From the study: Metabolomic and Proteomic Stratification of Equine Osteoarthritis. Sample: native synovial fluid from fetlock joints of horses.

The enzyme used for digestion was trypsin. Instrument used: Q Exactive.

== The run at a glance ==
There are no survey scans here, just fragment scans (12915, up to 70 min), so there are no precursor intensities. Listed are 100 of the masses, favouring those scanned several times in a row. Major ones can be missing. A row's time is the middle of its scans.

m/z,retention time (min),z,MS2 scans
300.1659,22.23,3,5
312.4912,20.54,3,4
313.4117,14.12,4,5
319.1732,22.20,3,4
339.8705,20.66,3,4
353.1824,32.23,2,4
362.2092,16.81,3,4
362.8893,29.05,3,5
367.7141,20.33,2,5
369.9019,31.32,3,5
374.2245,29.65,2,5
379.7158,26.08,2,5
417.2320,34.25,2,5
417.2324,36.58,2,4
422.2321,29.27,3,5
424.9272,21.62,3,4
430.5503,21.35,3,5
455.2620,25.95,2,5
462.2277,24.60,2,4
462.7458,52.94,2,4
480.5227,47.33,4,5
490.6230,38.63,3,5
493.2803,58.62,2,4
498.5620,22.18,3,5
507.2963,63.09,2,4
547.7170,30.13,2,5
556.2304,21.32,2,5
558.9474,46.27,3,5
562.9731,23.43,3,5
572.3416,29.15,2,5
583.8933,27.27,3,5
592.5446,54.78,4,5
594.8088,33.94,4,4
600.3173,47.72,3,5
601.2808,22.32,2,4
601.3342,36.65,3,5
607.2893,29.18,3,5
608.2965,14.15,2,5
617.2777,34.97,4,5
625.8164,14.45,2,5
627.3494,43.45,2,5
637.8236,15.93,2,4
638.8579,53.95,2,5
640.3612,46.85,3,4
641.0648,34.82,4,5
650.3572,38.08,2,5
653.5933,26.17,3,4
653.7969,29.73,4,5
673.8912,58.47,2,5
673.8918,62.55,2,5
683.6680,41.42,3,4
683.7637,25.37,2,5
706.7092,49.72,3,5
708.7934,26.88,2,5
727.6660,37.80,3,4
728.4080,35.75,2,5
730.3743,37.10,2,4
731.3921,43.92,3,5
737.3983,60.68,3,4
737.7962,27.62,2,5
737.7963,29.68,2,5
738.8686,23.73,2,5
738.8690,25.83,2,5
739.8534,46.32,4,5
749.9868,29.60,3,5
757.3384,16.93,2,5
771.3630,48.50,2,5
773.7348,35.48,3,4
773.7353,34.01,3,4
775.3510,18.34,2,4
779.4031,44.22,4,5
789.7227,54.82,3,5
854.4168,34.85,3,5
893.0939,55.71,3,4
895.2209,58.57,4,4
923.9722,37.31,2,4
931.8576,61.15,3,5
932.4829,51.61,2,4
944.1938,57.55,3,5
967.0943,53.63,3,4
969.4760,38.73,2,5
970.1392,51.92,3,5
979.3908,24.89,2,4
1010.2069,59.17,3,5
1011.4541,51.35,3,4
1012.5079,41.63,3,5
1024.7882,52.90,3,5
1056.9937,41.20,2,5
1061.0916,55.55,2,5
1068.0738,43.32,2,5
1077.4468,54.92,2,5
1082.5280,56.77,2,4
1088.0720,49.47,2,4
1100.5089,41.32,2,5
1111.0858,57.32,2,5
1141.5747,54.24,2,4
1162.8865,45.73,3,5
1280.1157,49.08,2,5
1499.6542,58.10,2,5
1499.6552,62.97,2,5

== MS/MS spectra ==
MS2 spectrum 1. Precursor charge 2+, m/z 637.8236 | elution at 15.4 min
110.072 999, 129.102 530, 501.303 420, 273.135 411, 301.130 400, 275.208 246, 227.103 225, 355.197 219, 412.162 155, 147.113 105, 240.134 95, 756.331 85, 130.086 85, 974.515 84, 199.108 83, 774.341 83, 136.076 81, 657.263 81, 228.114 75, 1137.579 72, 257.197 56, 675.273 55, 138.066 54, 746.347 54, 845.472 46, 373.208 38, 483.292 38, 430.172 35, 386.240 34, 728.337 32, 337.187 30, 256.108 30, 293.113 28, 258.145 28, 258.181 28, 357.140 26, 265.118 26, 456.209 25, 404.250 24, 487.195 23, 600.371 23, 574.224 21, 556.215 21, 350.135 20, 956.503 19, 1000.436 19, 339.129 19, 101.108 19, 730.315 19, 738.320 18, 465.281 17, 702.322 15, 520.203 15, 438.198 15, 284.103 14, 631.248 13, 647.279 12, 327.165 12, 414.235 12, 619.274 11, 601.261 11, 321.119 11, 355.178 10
Top candidate: HYEGSTVPEKK
Assignment confidence: confident, 99%
From: Haptoglobin (LOC100067869, F6XWM5)
Interpreted peaks: 147.113 -> y1 +K, 275.208 -> y2 +K, 404.250 -> y3 +E, 501.303 -> y4 +P, 600.371 -> y5 +V, 845.472 -> y8 +GST, 974.515 -> y9 +E, 1137.579 -> y10 +Y, 301.130 -> b2 +HY, 430.172 -> b3 +E, 487.195 -> b4 +G, 574.224 -> b5 +S, 675.273 -> b6 +T, 774.341 -> b7 +V, 1000.436 -> b9 +PE, 129.102 -> y1-H2O, 130.086 -> y1-NH3, 257.197 -> y2-H2O, 258.181 -> y2-NH3, 386.240 -> y3-H2O, 483.292 -> y4-H2O, 414.235 -> y8-H2O++, 956.503 -> y9-H2O, 412.162 -> b3-H2O, 556.215 -> b5-H2O, 657.263 -> b6-H2O, 756.331 -> b7-H2O, 273.135 -> a2, 647.279 -> a6, 746.347 -> a7, 199.108 -> internal PE-CO, 227.103 -> internal PE, 240.134 -> internal EK-H2O, 258.145 -> internal EK, 265.118 -> internal YE-CO, 293.113 -> internal YE, 337.187 -> internal PEK-H2O, 350.135 -> internal YEG, 355.197 -> internal PEK, 101.108 -> imm. K, 110.072 -> imm. H, 136.076 -> imm. Y

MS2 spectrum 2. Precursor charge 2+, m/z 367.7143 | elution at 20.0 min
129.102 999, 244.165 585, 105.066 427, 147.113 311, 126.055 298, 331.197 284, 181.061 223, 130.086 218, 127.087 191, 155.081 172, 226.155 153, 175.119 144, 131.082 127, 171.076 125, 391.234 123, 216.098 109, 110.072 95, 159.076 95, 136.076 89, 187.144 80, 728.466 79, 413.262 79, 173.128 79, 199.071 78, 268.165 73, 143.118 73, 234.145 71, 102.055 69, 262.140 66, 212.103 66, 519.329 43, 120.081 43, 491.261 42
Top candidate: KASGFPK
Assignment confidence: fairly confident, 85%
From: Polyunsaturated fatty acid 5-lipoxygenase (ALOX5, F6PM70)
Interpreted peaks: 147.113 -> y1 +K, 244.165 -> y2 +P, 391.234 -> y3 +F, 491.261 -> b5, 129.102 -> y1-H2O, 130.086 -> y1-NH3, 226.155 -> y2-H2O, 216.098 -> internal ASG, 120.081 -> imm. F

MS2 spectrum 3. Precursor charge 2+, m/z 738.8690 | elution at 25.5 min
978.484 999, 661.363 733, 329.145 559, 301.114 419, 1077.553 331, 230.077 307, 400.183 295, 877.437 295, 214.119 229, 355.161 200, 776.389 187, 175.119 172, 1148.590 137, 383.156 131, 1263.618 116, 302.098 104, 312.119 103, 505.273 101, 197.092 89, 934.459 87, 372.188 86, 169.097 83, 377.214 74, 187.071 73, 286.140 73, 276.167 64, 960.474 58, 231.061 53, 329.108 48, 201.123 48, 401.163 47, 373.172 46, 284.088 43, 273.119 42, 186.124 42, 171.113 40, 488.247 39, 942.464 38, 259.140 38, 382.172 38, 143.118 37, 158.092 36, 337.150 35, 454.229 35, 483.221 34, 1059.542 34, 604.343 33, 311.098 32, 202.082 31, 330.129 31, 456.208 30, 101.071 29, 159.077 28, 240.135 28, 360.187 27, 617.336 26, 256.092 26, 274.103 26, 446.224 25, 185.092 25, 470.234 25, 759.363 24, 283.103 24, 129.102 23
Top candidate: VNDAVTTDGVQTTR
Assignment confidence: confident, 99%
From: Immmunoglobulin lambda light chain variable region (IGL, A0A0A1E6K4)
Interpreted peaks: 175.119 -> y1 +R, 276.167 -> y2 +T, 377.214 -> y3 +T, 505.273 -> y4 +Q, 604.343 -> y5 +V, 661.363 -> y6 +G, 776.389 -> y7 +D, 877.437 -> y8 +T, 978.484 -> y9 +T, 1077.553 -> y10 +V, 1148.590 -> y11 +A, 1263.618 -> y12 +D, 214.119 -> b2 +VN, 329.145 -> b3 +D, 400.183 -> b4 +A, 158.092 -> y1-NH3, 259.140 -> y2-NH3, 360.187 -> y3-NH3, 488.247 -> y4-NH3, 759.363 -> y7-NH3, 960.474 -> y9-H2O, 1059.542 -> y10-H2O, 197.092 -> b2-NH3, 312.119 -> b3-NH3, 382.172 -> b4-H2O, 383.156 -> b4-NH3, 186.124 -> a2, 372.188 -> a4, 143.118 -> internal AV-CO, 159.077 -> internal DA-CO, 171.113 -> internal AV, 187.071 -> internal DA, 201.123 -> internal VT, 202.082 -> internal ND-CO, 230.077 -> internal ND, 256.092 -> internal TDG-H2O, 274.103 -> internal TDG, 286.140 -> internal DAV, 301.114 -> internal NDA, 373.172 -> internal TDGV, 101.071 -> imm. Q

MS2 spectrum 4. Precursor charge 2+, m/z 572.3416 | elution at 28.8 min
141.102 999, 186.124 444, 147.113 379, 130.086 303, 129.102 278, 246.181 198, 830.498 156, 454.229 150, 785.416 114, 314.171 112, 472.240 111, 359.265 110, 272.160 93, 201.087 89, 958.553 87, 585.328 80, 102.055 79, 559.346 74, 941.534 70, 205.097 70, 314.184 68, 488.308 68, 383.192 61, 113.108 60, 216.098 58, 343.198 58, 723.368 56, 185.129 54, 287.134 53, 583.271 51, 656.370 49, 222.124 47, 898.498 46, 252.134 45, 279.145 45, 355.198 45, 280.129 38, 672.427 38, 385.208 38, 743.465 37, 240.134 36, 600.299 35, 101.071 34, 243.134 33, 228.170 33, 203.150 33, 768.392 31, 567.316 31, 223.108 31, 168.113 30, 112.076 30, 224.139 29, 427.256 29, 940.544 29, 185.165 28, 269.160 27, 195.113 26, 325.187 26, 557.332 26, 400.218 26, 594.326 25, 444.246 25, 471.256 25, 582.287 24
Top candidate: ISRLDAELVK
Assignment confidence: confident, 99%
From: Charged multivesicular body protein 5 (CHMP5, A0A5F5PNR8)
Interpreted peaks: 147.113 -> y1 +K, 246.181 -> y2 +V, 359.265 -> y3 +L, 488.308 -> y4 +E, 559.346 -> y5 +A, 656.370 -> b6, 785.416 -> b7 +E, 898.498 -> b8 +L, 129.102 -> y1-H2O, 130.086 -> y1-NH3, 228.170 -> y2-H2O, 768.392 -> b7-NH3, 314.171 -> internal AEL, 102.055 -> imm. E

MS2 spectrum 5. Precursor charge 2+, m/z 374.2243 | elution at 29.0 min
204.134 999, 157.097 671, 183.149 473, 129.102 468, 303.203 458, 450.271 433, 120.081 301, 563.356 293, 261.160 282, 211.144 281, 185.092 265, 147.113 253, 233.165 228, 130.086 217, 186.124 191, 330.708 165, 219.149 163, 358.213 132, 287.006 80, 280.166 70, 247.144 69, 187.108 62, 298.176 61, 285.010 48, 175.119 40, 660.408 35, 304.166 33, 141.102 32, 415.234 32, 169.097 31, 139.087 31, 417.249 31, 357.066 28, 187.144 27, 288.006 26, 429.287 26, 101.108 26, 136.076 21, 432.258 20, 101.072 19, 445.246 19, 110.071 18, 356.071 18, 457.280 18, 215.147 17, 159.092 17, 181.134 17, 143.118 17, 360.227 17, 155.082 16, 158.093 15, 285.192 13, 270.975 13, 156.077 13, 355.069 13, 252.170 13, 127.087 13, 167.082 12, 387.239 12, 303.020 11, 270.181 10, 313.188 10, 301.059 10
Top candidate: SPLFVGK
Assignment confidence: confident, 99%
From: Serpin family A member 1 (SERPINA1, A0A5F5PRE7)
Interpreted peaks: 147.113 -> y1 +K, 204.134 -> y2 +G, 303.203 -> y3 +V, 450.271 -> y4 +F, 563.356 -> y5 +L, 660.408 -> y6 +P, 330.708 -> y6++, 185.092 -> b2 +SP, 298.176 -> b3 +L, 445.246 -> b4 +F, 129.102 -> y1-H2O, 130.086 -> y1-NH3, 186.124 -> y2-H2O, 187.108 -> y2-NH3, 285.192 -> y3-H2O, 432.258 -> y4-H2O, 167.082 -> b2-H2O, 280.166 -> b3-H2O, 157.097 -> a2, 270.181 -> a3, 417.249 -> a4, 183.149 -> internal PL-CO, 211.144 -> internal PL, 219.149 -> internal FV-CO, 233.165 -> internal LF-CO, 247.144 -> internal FV, 261.160 -> internal LF, 304.166 -> internal FVG, 358.213 -> internal PLF, 360.227 -> internal LFV, 457.280 -> internal PLFV, 101.108 -> imm. K, 120.081 -> imm. F

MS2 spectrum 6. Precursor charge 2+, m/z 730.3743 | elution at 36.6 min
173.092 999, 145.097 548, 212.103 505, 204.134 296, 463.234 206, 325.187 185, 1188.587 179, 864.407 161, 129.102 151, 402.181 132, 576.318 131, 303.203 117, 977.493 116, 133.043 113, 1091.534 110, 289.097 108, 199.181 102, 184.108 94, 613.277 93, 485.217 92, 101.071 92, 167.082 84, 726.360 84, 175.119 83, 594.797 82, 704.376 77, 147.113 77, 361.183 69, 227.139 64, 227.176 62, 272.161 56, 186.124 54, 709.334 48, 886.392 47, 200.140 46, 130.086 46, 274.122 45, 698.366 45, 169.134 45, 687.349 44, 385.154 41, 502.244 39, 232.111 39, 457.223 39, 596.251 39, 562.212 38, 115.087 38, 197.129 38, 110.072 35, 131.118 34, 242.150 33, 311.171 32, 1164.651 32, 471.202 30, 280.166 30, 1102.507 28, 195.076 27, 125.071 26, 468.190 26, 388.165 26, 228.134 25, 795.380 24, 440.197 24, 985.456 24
Top candidate: TAVPNLC[Carbamidomethyl]QLC[Carbamidomethyl]VGK
Assignment confidence: confident, 99%
From: Serotransferrin (TF, P27425)
Interpreted peaks: 147.113 -> y1 +K, 204.134 -> y2 +G, 303.203 -> y3 +V, 463.234 -> y4 +C[Carbamidomethyl], 576.318 -> y5 +L, 704.376 -> y6 +Q, 864.407 -> y7 +C[Carbamidomethyl], 977.493 -> y8 +L, 1091.534 -> y9 +N, 1188.587 -> y10 +P, 594.797 -> y10++, 173.092 -> b2 +TA, 272.161 -> b3 +V, 129.102 -> y1-H2O, 130.086 -> y1-NH3, 186.124 -> y2-H2O, 687.349 -> y6-NH3, 145.097 -> a2, 169.134 -> internal VP-CO, 184.108 -> internal PN-CO, 197.129 -> internal VP, 200.140 -> internal NL-CO, 212.103 -> internal PN, 228.134 -> internal NL, 242.150 -> internal QL, 274.122 -> internal LC[Carbamidomethyl], 289.097 -> internal C[Carbamidomethyl]Q, 311.171 -> internal VPN, 325.187 -> internal PNL, 388.165 -> internal NLC[Carbamidomethyl], 402.181 -> internal LC[Carbamidomethyl]Q, 485.217 -> internal PNLC[Carbamidomethyl], 562.212 -> internal C[Carbamidomethyl]QLC[Carbamidomethyl], 613.277 -> internal PNLC[Carbamidomethyl]Q, 726.360 -> internal PNLC[Carbamidomethyl]QL, 101.071 -> imm. Q, 133.043 -> imm. C(cam)

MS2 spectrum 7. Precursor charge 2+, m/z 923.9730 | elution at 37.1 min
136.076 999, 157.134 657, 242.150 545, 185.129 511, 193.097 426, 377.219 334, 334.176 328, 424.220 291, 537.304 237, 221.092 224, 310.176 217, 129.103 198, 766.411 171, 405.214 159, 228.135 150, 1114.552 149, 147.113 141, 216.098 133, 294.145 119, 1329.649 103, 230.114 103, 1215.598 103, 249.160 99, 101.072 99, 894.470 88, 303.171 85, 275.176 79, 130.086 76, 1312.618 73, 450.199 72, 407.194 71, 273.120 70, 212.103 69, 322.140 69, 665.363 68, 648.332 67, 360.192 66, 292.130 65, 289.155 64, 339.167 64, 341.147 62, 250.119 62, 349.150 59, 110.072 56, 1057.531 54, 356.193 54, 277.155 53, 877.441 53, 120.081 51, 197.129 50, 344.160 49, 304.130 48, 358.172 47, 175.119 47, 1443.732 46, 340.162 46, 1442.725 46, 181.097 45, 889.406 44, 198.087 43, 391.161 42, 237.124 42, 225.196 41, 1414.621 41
Top candidate: AIGYLNTGYQTQLNYK
Assignment confidence: confident, 99%
From: Alpha-2-macroglobulin (A2M, F6RI47)
Interpreted peaks: 147.113 -> y1 +K, 310.176 -> y2 +Y, 424.220 -> y3 +N, 537.304 -> y4 +L, 665.363 -> y5 +Q, 766.411 -> y6 +T, 894.470 -> y7 +Q, 1057.531 -> y8 +Y, 1114.552 -> y9 +G, 1215.598 -> y10 +T, 1329.649 -> y11 +N, 1442.725 -> y12 +L, 185.129 -> b2 +AI, 242.150 -> b3 +G, 405.214 -> b4 +Y, 129.103 -> y1-H2O, 130.086 -> y1-NH3, 407.194 -> y3-NH3, 648.332 -> y5-NH3, 877.441 -> y7-NH3, 1312.618 -> y11-NH3, 157.134 -> a2, 377.219 -> a4, 193.097 -> internal GY-CO, 198.087 -> internal NT-H2O, 212.103 -> internal QT-H2O, 216.098 -> internal NT, 221.092 -> internal GY, 228.135 -> internal LN, 230.114 -> internal QT, 249.160 -> internal YL-CO, 273.120 -> internal NTG, 277.155 -> internal YL, 292.130 -> internal YQ, 304.130 -> internal TGY-H2O, 322.140 -> internal TGY, 334.176 -> internal IGY, 340.162 -> internal QTQ-H2O, 349.150 -> internal GYQ, 356.193 -> internal QLN, 358.172 -> internal QTQ, 450.199 -> internal TGYQ, 101.072 -> imm. Q, 136.076 -> imm. Y, 1443.732 -> y12 M+1

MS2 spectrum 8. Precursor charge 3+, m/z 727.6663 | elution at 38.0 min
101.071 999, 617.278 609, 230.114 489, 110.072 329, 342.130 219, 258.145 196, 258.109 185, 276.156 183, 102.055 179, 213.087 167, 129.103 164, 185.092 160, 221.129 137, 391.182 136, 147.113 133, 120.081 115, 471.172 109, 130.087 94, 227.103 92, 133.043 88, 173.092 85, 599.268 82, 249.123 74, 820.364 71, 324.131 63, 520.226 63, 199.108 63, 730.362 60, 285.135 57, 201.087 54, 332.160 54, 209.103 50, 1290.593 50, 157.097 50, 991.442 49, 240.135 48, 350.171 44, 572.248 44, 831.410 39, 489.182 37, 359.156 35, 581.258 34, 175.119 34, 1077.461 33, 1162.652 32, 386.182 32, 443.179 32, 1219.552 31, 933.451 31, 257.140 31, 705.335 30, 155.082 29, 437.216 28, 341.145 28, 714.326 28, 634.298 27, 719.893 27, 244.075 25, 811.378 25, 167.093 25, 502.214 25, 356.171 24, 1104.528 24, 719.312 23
Top candidate: [Carbamidomethyl]-AETFTFHADIC[Carbamidomethyl]TLPEDEK
Assignment confidence: leaning, 70%
From: Albumin (ALB, P35747), if the peptide is right
Interpreted peaks: 147.113 -> y1 +K, 276.156 -> y2 +E, 391.182 -> y3 +D, 520.226 -> y4 +E, 617.278 -> y5 +P, 730.362 -> y6 +L, 831.410 -> y7 +T, 991.442 -> y8 +C[Carbamidomethyl], 1104.528 -> y9 +I, 1219.552 -> y10 +D, 1290.593 -> y11 +A, 714.326 -> y12++ +H, 258.109 -> b2 +[Carbamidomethyl]-AE, 359.156 -> b3 +T, 1077.461 -> b9, 129.103 -> y1-H2O, 130.087 -> y1-NH3, 258.145 -> y2-H2O, 502.214 -> y4-H2O, 599.268 -> y5-H2O, 341.145 -> b3-H2O, 101.071 -> a1, 230.114 -> a2, 199.108 -> internal PE-CO, 209.103 -> internal HA, 221.129 -> internal TF-CO, 227.103 -> internal PE, 249.123 -> internal TF, 257.140 -> internal FH-CO, 285.135 -> internal FH, 324.131 -> internal HAD, 332.160 -> internal TFT-H2O, 342.130 -> internal PED, 350.171 -> internal TFT, 356.171 -> internal FHA, 386.182 -> internal TFH, 437.216 -> internal HADI, 471.172 -> internal PEDE, 102.055 -> imm. E, 110.072 -> imm. H, 120.081 -> imm. F, 133.043 -> imm. C(cam)

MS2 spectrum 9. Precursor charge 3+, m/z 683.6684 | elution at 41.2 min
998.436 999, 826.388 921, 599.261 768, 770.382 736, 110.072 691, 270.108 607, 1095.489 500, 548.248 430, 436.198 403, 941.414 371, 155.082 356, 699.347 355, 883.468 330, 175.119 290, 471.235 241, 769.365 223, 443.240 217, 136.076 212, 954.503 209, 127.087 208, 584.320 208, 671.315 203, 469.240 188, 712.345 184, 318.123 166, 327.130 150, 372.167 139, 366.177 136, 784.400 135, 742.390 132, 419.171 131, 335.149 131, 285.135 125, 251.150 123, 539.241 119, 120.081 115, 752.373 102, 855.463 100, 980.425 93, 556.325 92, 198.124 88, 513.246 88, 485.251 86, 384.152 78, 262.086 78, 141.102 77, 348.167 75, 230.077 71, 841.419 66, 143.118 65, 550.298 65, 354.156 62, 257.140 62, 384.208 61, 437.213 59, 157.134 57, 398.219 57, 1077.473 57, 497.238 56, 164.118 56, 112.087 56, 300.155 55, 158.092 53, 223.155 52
Top candidate: VSFHLDALAPGDGGLYTC[Carbamidomethyl]R
Assignment confidence: confident, 99%
From: Alpha-1-B glycoprotein (A1BG, F6VJR6)
Interpreted peaks: 175.119 -> y1 +R, 335.149 -> y2 +C[Carbamidomethyl], 436.198 -> y3 +T, 599.261 -> y4 +Y, 712.345 -> y5 +L, 769.365 -> y6 +G, 826.388 -> y7 +G, 941.414 -> y8 +D, 998.436 -> y9 +G, 1095.489 -> y10 +P, 548.248 -> y10++, 471.235 -> b4, 584.320 -> b5 +L, 699.347 -> b6 +D, 770.382 -> b7 +A, 883.468 -> b8 +L, 954.503 -> b9 +A, 158.092 -> y1-NH3, 318.123 -> y2-NH3, 419.171 -> y3-NH3, 980.425 -> y9-H2O, 1077.473 -> y10-H2O, 539.241 -> y10-H2O++, 752.373 -> b7-H2O, 443.240 -> a4, 556.325 -> a5, 742.390 -> a7, 127.087 -> internal PG-CO, 155.082 -> internal PG, 223.155 -> internal HL-CO, 230.077 -> internal GDG, 251.150 -> internal HL, 257.140 -> internal FH-CO, 262.086 -> internal TC[Carbamidomethyl], 270.108 -> internal PGD, 285.135 -> internal FH, 300.155 -> internal LDA, 327.130 -> internal PGDG, 354.156 -> internal SFH-H2O, 366.177 -> internal HLD, 372.167 -> internal SFH, 384.152 -> internal PGDGG, 398.219 -> internal FHL, 437.213 -> internal HLDA, 485.251 -> internal SFHL, 497.238 -> internal PGDGGL, 513.246 -> internal FHLD, 110.072 -> imm. H, 112.087 -> imm. R-NH3, 120.081 -> imm. F, 136.076 -> imm. Y

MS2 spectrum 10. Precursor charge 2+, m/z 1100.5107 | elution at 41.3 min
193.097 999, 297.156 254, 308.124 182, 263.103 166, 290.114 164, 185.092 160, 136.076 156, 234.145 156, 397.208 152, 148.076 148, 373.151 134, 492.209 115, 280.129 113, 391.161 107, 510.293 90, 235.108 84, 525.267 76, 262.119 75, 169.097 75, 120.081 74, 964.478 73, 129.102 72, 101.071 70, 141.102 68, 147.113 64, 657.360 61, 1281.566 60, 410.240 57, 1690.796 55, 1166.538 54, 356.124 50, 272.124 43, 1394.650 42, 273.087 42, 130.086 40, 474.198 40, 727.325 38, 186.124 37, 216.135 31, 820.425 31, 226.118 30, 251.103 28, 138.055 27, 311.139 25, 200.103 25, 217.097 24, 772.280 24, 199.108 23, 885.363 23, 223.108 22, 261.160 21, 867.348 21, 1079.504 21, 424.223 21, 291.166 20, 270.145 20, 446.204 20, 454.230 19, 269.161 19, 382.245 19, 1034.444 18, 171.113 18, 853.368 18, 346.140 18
Top candidate: [Carbamidomethyl]-YSTTPAQLDSDGSYFLYSK
Assignment confidence: leaning, 70%
From: Immunoglobulin heavy constant mu (IGHM, A0A5F5PLA4), if the peptide is right
Interpreted peaks: 147.113 -> y1 +K, 234.145 -> y2 +S, 397.208 -> y3 +Y, 510.293 -> y4 +L, 657.360 -> y5 +F, 820.425 -> y6 +Y, 964.478 -> y8 +GS, 1079.504 -> y9 +D, 1166.538 -> y10 +S, 1281.566 -> y11 +D, 1394.650 -> y12 +L, 1690.796 -> y15 +PAQ, 308.124 -> b2 +[Carbamidomethyl]-YS, 129.102 -> y1-H2O, 130.086 -> y1-NH3, 216.135 -> y2-H2O, 290.114 -> b2-H2O, 391.161 -> b3-H2O, 492.209 -> b4-H2O, 193.097 -> a1, 280.129 -> a2, 141.102 -> internal PA-CO, 169.097 -> internal PA, 171.113 -> internal TP-CO, 199.108 -> internal TP, 200.103 -> internal AQ, 223.108 -> internal SY-CO, 251.103 -> internal SY, 261.160 -> internal FL, 270.145 -> internal TPA, 297.156 -> internal PAQ, 311.139 -> internal YF, 410.240 -> internal PAQL, 424.223 -> internal YFL, 525.267 -> internal PAQLD, 101.071 -> imm. Q, 120.081 -> imm. F, 136.076 -> imm. Y

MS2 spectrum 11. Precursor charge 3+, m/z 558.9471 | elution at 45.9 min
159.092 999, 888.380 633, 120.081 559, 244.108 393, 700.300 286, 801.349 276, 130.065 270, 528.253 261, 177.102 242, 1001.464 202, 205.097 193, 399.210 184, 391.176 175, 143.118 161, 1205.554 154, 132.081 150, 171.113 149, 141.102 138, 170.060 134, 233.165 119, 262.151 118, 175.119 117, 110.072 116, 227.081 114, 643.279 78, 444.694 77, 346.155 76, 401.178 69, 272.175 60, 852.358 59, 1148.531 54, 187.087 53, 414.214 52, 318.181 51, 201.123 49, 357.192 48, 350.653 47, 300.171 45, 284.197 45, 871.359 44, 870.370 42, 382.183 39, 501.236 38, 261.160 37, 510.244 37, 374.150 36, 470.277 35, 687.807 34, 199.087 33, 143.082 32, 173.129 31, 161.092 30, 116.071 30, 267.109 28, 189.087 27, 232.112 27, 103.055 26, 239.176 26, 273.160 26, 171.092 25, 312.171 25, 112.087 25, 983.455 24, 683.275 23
Top candidate: LGIWGFLSTGDEHSR
Assignment confidence: confident, 99%
From: Carboxylic ester hydrolase (LOC100050685, A0A9L0SFT5)
Interpreted peaks: 175.119 -> y1 +R, 262.151 -> y2 +S, 399.210 -> y3 +H, 528.253 -> y4 +E, 643.279 -> y5 +D, 700.300 -> y6 +G, 350.653 -> y6++, 801.349 -> y7 +T, 401.178 -> y7++, 888.380 -> y8 +S, 444.694 -> y8++, 1001.464 -> y9 +L, 501.236 -> y9++, 1148.531 -> y10 +F, 1205.554 -> y11 +G, 171.113 -> b2 +LG, 284.197 -> b3 +I, 470.277 -> b4 +W, 382.183 -> y3-NH3, 510.244 -> y4-H2O, 683.275 -> y6-NH3, 870.370 -> y8-H2O, 871.359 -> y8-NH3, 983.455 -> y9-H2O, 687.807 -> y12-NH3++, 143.118 -> a2, 161.092 -> internal ST-CO, 173.129 -> internal LS-CO, 177.102 -> internal GF-CO, 189.087 -> internal ST, 201.123 -> internal LS, 205.097 -> internal GF, 233.165 -> internal FL-CO, 244.108 -> internal WG, 261.160 -> internal FL, 267.109 -> internal EH, 272.175 -> internal IW-CO, 300.171 -> internal IW, 318.181 -> internal GFL, 357.192 -> internal GIW, 391.176 -> internal WGF, 414.214 -> internal GIWG, 110.072 -> imm. H, 112.087 -> imm. R-NH3, 120.081 -> imm. F, 159.092 -> imm. W

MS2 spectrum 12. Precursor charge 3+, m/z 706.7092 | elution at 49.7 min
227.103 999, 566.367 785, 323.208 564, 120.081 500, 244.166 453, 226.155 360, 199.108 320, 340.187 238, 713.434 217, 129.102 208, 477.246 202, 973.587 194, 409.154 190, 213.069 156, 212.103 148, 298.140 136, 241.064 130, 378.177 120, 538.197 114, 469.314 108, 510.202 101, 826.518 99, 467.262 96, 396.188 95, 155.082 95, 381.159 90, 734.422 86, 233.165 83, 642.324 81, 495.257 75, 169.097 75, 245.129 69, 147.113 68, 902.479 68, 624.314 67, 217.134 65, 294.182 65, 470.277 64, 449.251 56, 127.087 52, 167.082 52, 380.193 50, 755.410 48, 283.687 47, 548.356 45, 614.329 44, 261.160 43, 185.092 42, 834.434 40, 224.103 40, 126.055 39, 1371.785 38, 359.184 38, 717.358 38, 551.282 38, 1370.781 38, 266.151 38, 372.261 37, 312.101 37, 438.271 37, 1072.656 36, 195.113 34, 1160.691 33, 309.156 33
Top candidate: C[Pyro-carbamidomethyl]PAPELPGGPSVFIFPPKPK
Assignment confidence: leaning, 75%
From: Immunoglobulin heavy constant mu (IGHM, H9GZQ9), if the peptide is right
Interpreted peaks: 147.113 -> y1 +K, 244.166 -> y2 +P, 372.261 -> y3 +K, 469.314 -> y4 +P, 566.367 -> y5 +P, 283.687 -> y5++, 713.434 -> y6 +F, 826.518 -> y7 +I, 973.587 -> y8 +F, 1072.656 -> y9 +V, 1370.781 -> y13, 734.422 -> y14++ +P, 241.064 -> b2 +C[Pyro-carbamidomethyl]P, 312.101 -> b3 +A, 409.154 -> b4 +P, 538.197 -> b5 +E, 129.102 -> y1-H2O, 226.155 -> y2-H2O, 213.069 -> a2, 381.159 -> a4, 510.202 -> a5, 212.103 -> internal PGG, 266.151 -> internal PAP, 298.140 -> internal APE, 309.156 -> internal PGGP, 323.208 -> internal PPK, 340.187 -> internal PEL, 396.188 -> internal PGGPS, 470.277 -> internal FPPK, 495.257 -> internal PGGPSV, 551.282 -> internal PELPGG, 120.081 -> imm. F, 1371.785 -> y13 M+1

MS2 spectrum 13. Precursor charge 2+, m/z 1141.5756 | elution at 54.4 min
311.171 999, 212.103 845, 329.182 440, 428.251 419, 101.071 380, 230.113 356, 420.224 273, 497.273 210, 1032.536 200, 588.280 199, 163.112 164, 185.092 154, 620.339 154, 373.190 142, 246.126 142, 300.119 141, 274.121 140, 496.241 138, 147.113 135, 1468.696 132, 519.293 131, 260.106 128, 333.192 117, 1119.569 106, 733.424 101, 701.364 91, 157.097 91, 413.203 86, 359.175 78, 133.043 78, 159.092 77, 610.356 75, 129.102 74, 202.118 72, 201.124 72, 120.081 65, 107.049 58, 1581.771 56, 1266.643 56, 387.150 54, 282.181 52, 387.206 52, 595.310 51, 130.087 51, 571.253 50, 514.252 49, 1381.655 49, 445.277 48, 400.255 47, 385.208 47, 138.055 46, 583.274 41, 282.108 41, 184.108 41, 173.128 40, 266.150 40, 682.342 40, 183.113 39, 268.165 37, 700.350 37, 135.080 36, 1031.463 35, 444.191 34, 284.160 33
Top candidate: [Carbamidomethyl]-ATVVC[Carbamidomethyl]LISDFSPSDLTVSWK
Assignment confidence: leaning, 75%
From: Immmunoglobulin lambda light chain variable region (IGL, A0A0A1E981), if the peptide is right
Interpreted peaks: 147.113 -> y1 +K, 333.192 -> y2 +W, 420.224 -> y3 +S, 519.293 -> y4 +V, 620.339 -> y5 +T, 733.424 -> y6 +L, 1032.536 -> y9 +PSD, 1119.569 -> y10 +S, 1266.643 -> y11 +F, 1381.655 -> y12 +D, 1468.696 -> y13 +S, 1581.771 -> y14 +I, 230.113 -> b2 +[Carbamidomethyl]-AT, 329.182 -> b3 +V, 428.251 -> b4 +V, 588.280 -> b5 +C[Carbamidomethyl], 701.364 -> b6 +L, 129.102 -> y1-H2O, 130.087 -> y1-NH3, 212.103 -> b2-H2O, 311.171 -> b3-H2O, 101.071 -> a1, 202.118 -> a2, 400.255 -> a4, 157.097 -> internal SP-CO, 173.128 -> internal TV-CO, 183.113 -> internal TV-H2O, 185.092 -> internal SP, 201.124 -> internal TV, 246.126 -> internal C[Carbamidomethyl]L-CO, 260.106 -> internal VC[Carbamidomethyl], 274.121 -> internal C[Carbamidomethyl]L, 282.108 -> internal PSD-H2O, 300.119 -> internal PSD, 359.175 -> internal VVC[Carbamidomethyl], 373.190 -> internal VC[Carbamidomethyl]L, 387.150 -> internal SPSD, 387.206 -> internal C[Carbamidomethyl]LI, 413.203 -> internal PSDL, 514.252 -> internal PSDLT, 120.081 -> imm. F, 133.043 -> imm. C(cam), 159.092 -> imm. W

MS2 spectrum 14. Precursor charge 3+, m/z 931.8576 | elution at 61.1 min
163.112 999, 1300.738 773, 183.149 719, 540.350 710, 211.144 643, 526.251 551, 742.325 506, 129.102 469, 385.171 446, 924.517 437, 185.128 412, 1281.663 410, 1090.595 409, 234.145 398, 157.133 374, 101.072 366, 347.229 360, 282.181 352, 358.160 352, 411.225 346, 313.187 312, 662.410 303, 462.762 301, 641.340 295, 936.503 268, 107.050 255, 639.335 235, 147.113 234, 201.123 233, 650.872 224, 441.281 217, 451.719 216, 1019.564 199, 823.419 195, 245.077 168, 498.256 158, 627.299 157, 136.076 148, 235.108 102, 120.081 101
Top candidate: LAQKVPTADLEDVLPLAEDITTILSK
Assignment confidence: confident, 99%
From: Vitamin D-binding protein (GC, F6T0P6)
Interpreted peaks: 147.113 -> y1 +K, 234.145 -> y2 +S, 347.229 -> y3 +L, 662.410 -> y6 +TTI, 1019.564 -> y9 +EDI, 1090.595 -> y10 +A, 1300.738 -> y12 +PL, 650.872 -> y12++, 185.128 -> b2 +LA, 313.187 -> b3 +Q, 441.281 -> b4 +K, 540.350 -> b5 +V, 924.517 -> b9, 462.762 -> b9++, 1281.663 -> b12 +LED, 641.340 -> b12++, 129.102 -> y1-H2O, 157.133 -> a2, 183.149 -> internal LP-CO, 201.123 -> internal LS, 211.144 -> internal LP, 245.077 -> internal ED, 282.181 -> internal PLA, 358.160 -> internal DLE, 385.171 -> internal PTAD, 411.225 -> internal PLAE, 498.256 -> internal PTADL, 526.251 -> internal PLAED, 627.299 -> internal PTADLE, 639.335 -> internal PLAEDI, 101.072 -> imm. Q

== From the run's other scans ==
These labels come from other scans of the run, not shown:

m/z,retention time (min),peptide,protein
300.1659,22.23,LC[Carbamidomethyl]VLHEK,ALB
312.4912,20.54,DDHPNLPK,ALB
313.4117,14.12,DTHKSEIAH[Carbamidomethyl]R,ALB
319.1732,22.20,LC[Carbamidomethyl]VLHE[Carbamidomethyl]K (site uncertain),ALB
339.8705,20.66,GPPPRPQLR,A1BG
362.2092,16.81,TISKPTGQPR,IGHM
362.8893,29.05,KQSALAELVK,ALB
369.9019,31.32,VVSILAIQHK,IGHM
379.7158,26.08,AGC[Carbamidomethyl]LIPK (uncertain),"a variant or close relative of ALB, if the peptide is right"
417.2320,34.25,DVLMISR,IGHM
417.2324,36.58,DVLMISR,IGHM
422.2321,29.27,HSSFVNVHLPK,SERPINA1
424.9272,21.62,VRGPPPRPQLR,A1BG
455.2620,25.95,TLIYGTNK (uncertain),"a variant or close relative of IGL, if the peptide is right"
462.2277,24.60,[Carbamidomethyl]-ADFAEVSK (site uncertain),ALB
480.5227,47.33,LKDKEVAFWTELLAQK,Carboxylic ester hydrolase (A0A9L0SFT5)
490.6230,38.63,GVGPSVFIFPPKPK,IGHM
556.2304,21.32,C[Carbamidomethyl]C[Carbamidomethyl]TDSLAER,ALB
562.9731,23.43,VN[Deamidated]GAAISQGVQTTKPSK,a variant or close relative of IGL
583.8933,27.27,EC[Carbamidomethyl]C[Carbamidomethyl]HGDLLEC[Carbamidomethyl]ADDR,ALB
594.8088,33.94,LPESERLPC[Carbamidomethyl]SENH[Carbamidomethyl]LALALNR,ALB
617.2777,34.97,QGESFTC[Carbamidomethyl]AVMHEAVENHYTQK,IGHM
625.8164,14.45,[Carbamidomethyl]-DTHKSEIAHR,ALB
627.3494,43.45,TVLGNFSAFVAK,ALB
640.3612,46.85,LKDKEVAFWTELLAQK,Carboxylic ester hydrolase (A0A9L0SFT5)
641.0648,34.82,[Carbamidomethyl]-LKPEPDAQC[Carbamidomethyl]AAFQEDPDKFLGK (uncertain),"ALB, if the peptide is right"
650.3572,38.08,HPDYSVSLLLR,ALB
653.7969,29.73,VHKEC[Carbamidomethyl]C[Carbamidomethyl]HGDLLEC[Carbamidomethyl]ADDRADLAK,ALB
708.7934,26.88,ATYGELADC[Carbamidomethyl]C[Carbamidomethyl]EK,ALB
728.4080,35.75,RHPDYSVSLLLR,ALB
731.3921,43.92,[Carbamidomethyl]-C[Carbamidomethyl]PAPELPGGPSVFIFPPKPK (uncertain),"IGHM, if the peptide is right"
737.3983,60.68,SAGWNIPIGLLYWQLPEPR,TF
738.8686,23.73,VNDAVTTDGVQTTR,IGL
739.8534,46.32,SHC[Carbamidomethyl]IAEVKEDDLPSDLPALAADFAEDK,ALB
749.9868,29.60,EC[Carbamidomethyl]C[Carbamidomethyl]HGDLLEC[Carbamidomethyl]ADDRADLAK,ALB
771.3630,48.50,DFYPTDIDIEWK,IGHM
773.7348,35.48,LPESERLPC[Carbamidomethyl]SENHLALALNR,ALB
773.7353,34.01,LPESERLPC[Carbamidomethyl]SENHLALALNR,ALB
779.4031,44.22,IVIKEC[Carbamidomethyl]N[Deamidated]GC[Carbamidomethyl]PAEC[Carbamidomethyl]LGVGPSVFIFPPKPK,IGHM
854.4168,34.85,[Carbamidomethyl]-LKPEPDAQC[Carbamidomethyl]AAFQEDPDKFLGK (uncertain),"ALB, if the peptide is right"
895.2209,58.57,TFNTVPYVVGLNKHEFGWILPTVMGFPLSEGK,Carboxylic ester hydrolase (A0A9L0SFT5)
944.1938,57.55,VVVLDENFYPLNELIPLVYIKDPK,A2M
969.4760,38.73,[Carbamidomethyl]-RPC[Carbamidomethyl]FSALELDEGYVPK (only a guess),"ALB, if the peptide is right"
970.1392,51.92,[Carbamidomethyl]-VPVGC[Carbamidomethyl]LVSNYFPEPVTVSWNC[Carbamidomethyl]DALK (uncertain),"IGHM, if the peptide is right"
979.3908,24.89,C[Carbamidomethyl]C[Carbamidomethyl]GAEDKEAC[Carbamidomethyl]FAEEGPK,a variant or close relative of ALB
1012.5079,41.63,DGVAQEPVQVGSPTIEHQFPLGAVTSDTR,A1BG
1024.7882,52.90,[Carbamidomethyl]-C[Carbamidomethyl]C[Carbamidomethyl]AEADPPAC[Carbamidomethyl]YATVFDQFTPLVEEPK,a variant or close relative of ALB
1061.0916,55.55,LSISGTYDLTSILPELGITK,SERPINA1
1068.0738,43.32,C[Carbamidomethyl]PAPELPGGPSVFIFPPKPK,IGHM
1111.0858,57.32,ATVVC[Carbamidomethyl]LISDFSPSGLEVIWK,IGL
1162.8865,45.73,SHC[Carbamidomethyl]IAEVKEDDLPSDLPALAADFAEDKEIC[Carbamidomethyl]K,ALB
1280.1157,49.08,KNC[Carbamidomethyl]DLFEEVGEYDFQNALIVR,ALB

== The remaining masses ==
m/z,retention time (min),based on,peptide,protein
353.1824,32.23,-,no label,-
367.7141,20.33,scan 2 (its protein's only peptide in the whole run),KASGFPK,ALOX5 (rests on one peptide)
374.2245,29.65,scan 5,SPLFVGK,SERPINA1
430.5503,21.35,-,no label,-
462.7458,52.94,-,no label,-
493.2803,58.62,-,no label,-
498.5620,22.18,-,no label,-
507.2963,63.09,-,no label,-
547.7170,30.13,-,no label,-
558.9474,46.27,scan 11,LGIWGFLSTGDEHSR,Carboxylic ester hydrolase (A0A9L0SFT5)
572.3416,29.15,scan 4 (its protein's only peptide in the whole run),ISRLDAELVK,CHMP5 (rests on one peptide)
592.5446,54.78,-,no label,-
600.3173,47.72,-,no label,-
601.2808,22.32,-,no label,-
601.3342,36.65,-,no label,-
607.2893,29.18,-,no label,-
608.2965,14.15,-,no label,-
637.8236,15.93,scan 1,HYEGSTVPEKK,Haptoglobin (F6XWM5)
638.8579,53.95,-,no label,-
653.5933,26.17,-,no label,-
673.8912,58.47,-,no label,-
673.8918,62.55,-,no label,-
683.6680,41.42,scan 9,VSFHLDALAPGDGGLYTC[Carbamidomethyl]R,A1BG
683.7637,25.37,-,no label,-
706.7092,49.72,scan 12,C[Pyro-carbamidomethyl]PAPELPGGPSVFIFPPKPK (uncertain),"IGHM, if the peptide is right"
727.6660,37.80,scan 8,[Carbamidomethyl]-AETFTFHADIC[Carbamidomethyl]TLPEDEK (uncertain),"ALB, if the peptide is right"
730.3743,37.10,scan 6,TAVPNLC[Carbamidomethyl]QLC[Carbamidomethyl]VGK,TF
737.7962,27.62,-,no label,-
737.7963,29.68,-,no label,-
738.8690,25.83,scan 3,VNDAVTTDGVQTTR,IGL
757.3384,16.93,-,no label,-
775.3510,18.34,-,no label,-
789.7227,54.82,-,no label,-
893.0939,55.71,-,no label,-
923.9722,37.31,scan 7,AIGYLNTGYQTQLNYK,A2M
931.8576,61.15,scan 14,LAQKVPTADLEDVLPLAEDITTILSK,Vitamin D-binding protein (F6T0P6)
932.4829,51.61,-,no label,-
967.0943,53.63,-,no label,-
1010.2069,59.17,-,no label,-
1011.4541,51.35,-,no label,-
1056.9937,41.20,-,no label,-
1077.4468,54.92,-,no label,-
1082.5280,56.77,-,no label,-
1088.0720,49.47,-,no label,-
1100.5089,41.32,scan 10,[Carbamidomethyl]-YSTTPAQLDSDGSYFLYSK (uncertain),"IGHM, if the peptide is right"
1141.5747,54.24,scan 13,[Carbamidomethyl]-ATVVC[Carbamidomethyl]LISDFSPSDLTVSWK (uncertain),"IGL, if the peptide is right"
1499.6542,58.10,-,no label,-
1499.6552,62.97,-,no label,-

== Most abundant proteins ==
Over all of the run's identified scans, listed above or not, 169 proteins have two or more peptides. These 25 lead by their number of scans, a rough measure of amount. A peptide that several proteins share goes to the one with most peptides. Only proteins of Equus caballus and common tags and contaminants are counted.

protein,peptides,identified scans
"Albumin (ALB, P35747)",153,2231
"Immunoglobulin heavy constant mu (IGHM, H9GZQ9)",43,395
"Immunoglobulin heavy constant mu (IGHM, A0A5F5PLA4)",37,273
"Serotransferrin (TF, P27425)",64,232
"Immmunoglobulin lambda light chain variable region (IGL, A0A0A1E981)",53,217
"Alpha-2-macroglobulin (A2M, F6RI47)",72,157
"Carboxylic ester hydrolase (LOC100050685, A0A9L0SFT5)",32,140
"Complement C3 (C3, A0A9L0RG95)",93,125
"Fibronectin (FN1, Q28377)",75,124
"Serpin family A member 1 (SERPINA1, A0A5F5PRE7)",33,117
"Alpha-1-B glycoprotein (A1BG, F6VJR6)",25,110
"Immmunoglobulin lambda light chain variable region (IGL, A0A0A1E6K4)",25,103
"Fibrinogen alpha chain (FGA, A0A3Q2HTG2)",37,85
"Gelsolin (GSN, Q28372)",36,78
"Fibrinogen gamma chain (FGG, F6W2Y1)",32,76
"Alpha-2-HS-glycoprotein (AHSG, A0A5F5Q0V8)",12,75
"Haptoglobin (LOC100067869, F6XWM5)",24,69
"Immunoglobulin heavy constant mu (IGHM, A0A3Q2I9S7)",17,66
"Fibrinogen beta chain (FGB, F6PH38)",32,58
"Thrombospondin-4 (THBS4, F7E0P3)",35,56
"Vitamin D-binding protein (GC, F6T0P6)",24,53
"Antithrombin-III (SERPINC1, A0A9L0S3J2)",28,52
"Plasminogen (PLG, A0A9L0SQ87)",39,51
"Ceruloplasmin (CP, F6PQ46)",29,50
"C4a anaphylatoxin (LOC100059239, A0A9L0R7H5)",39,45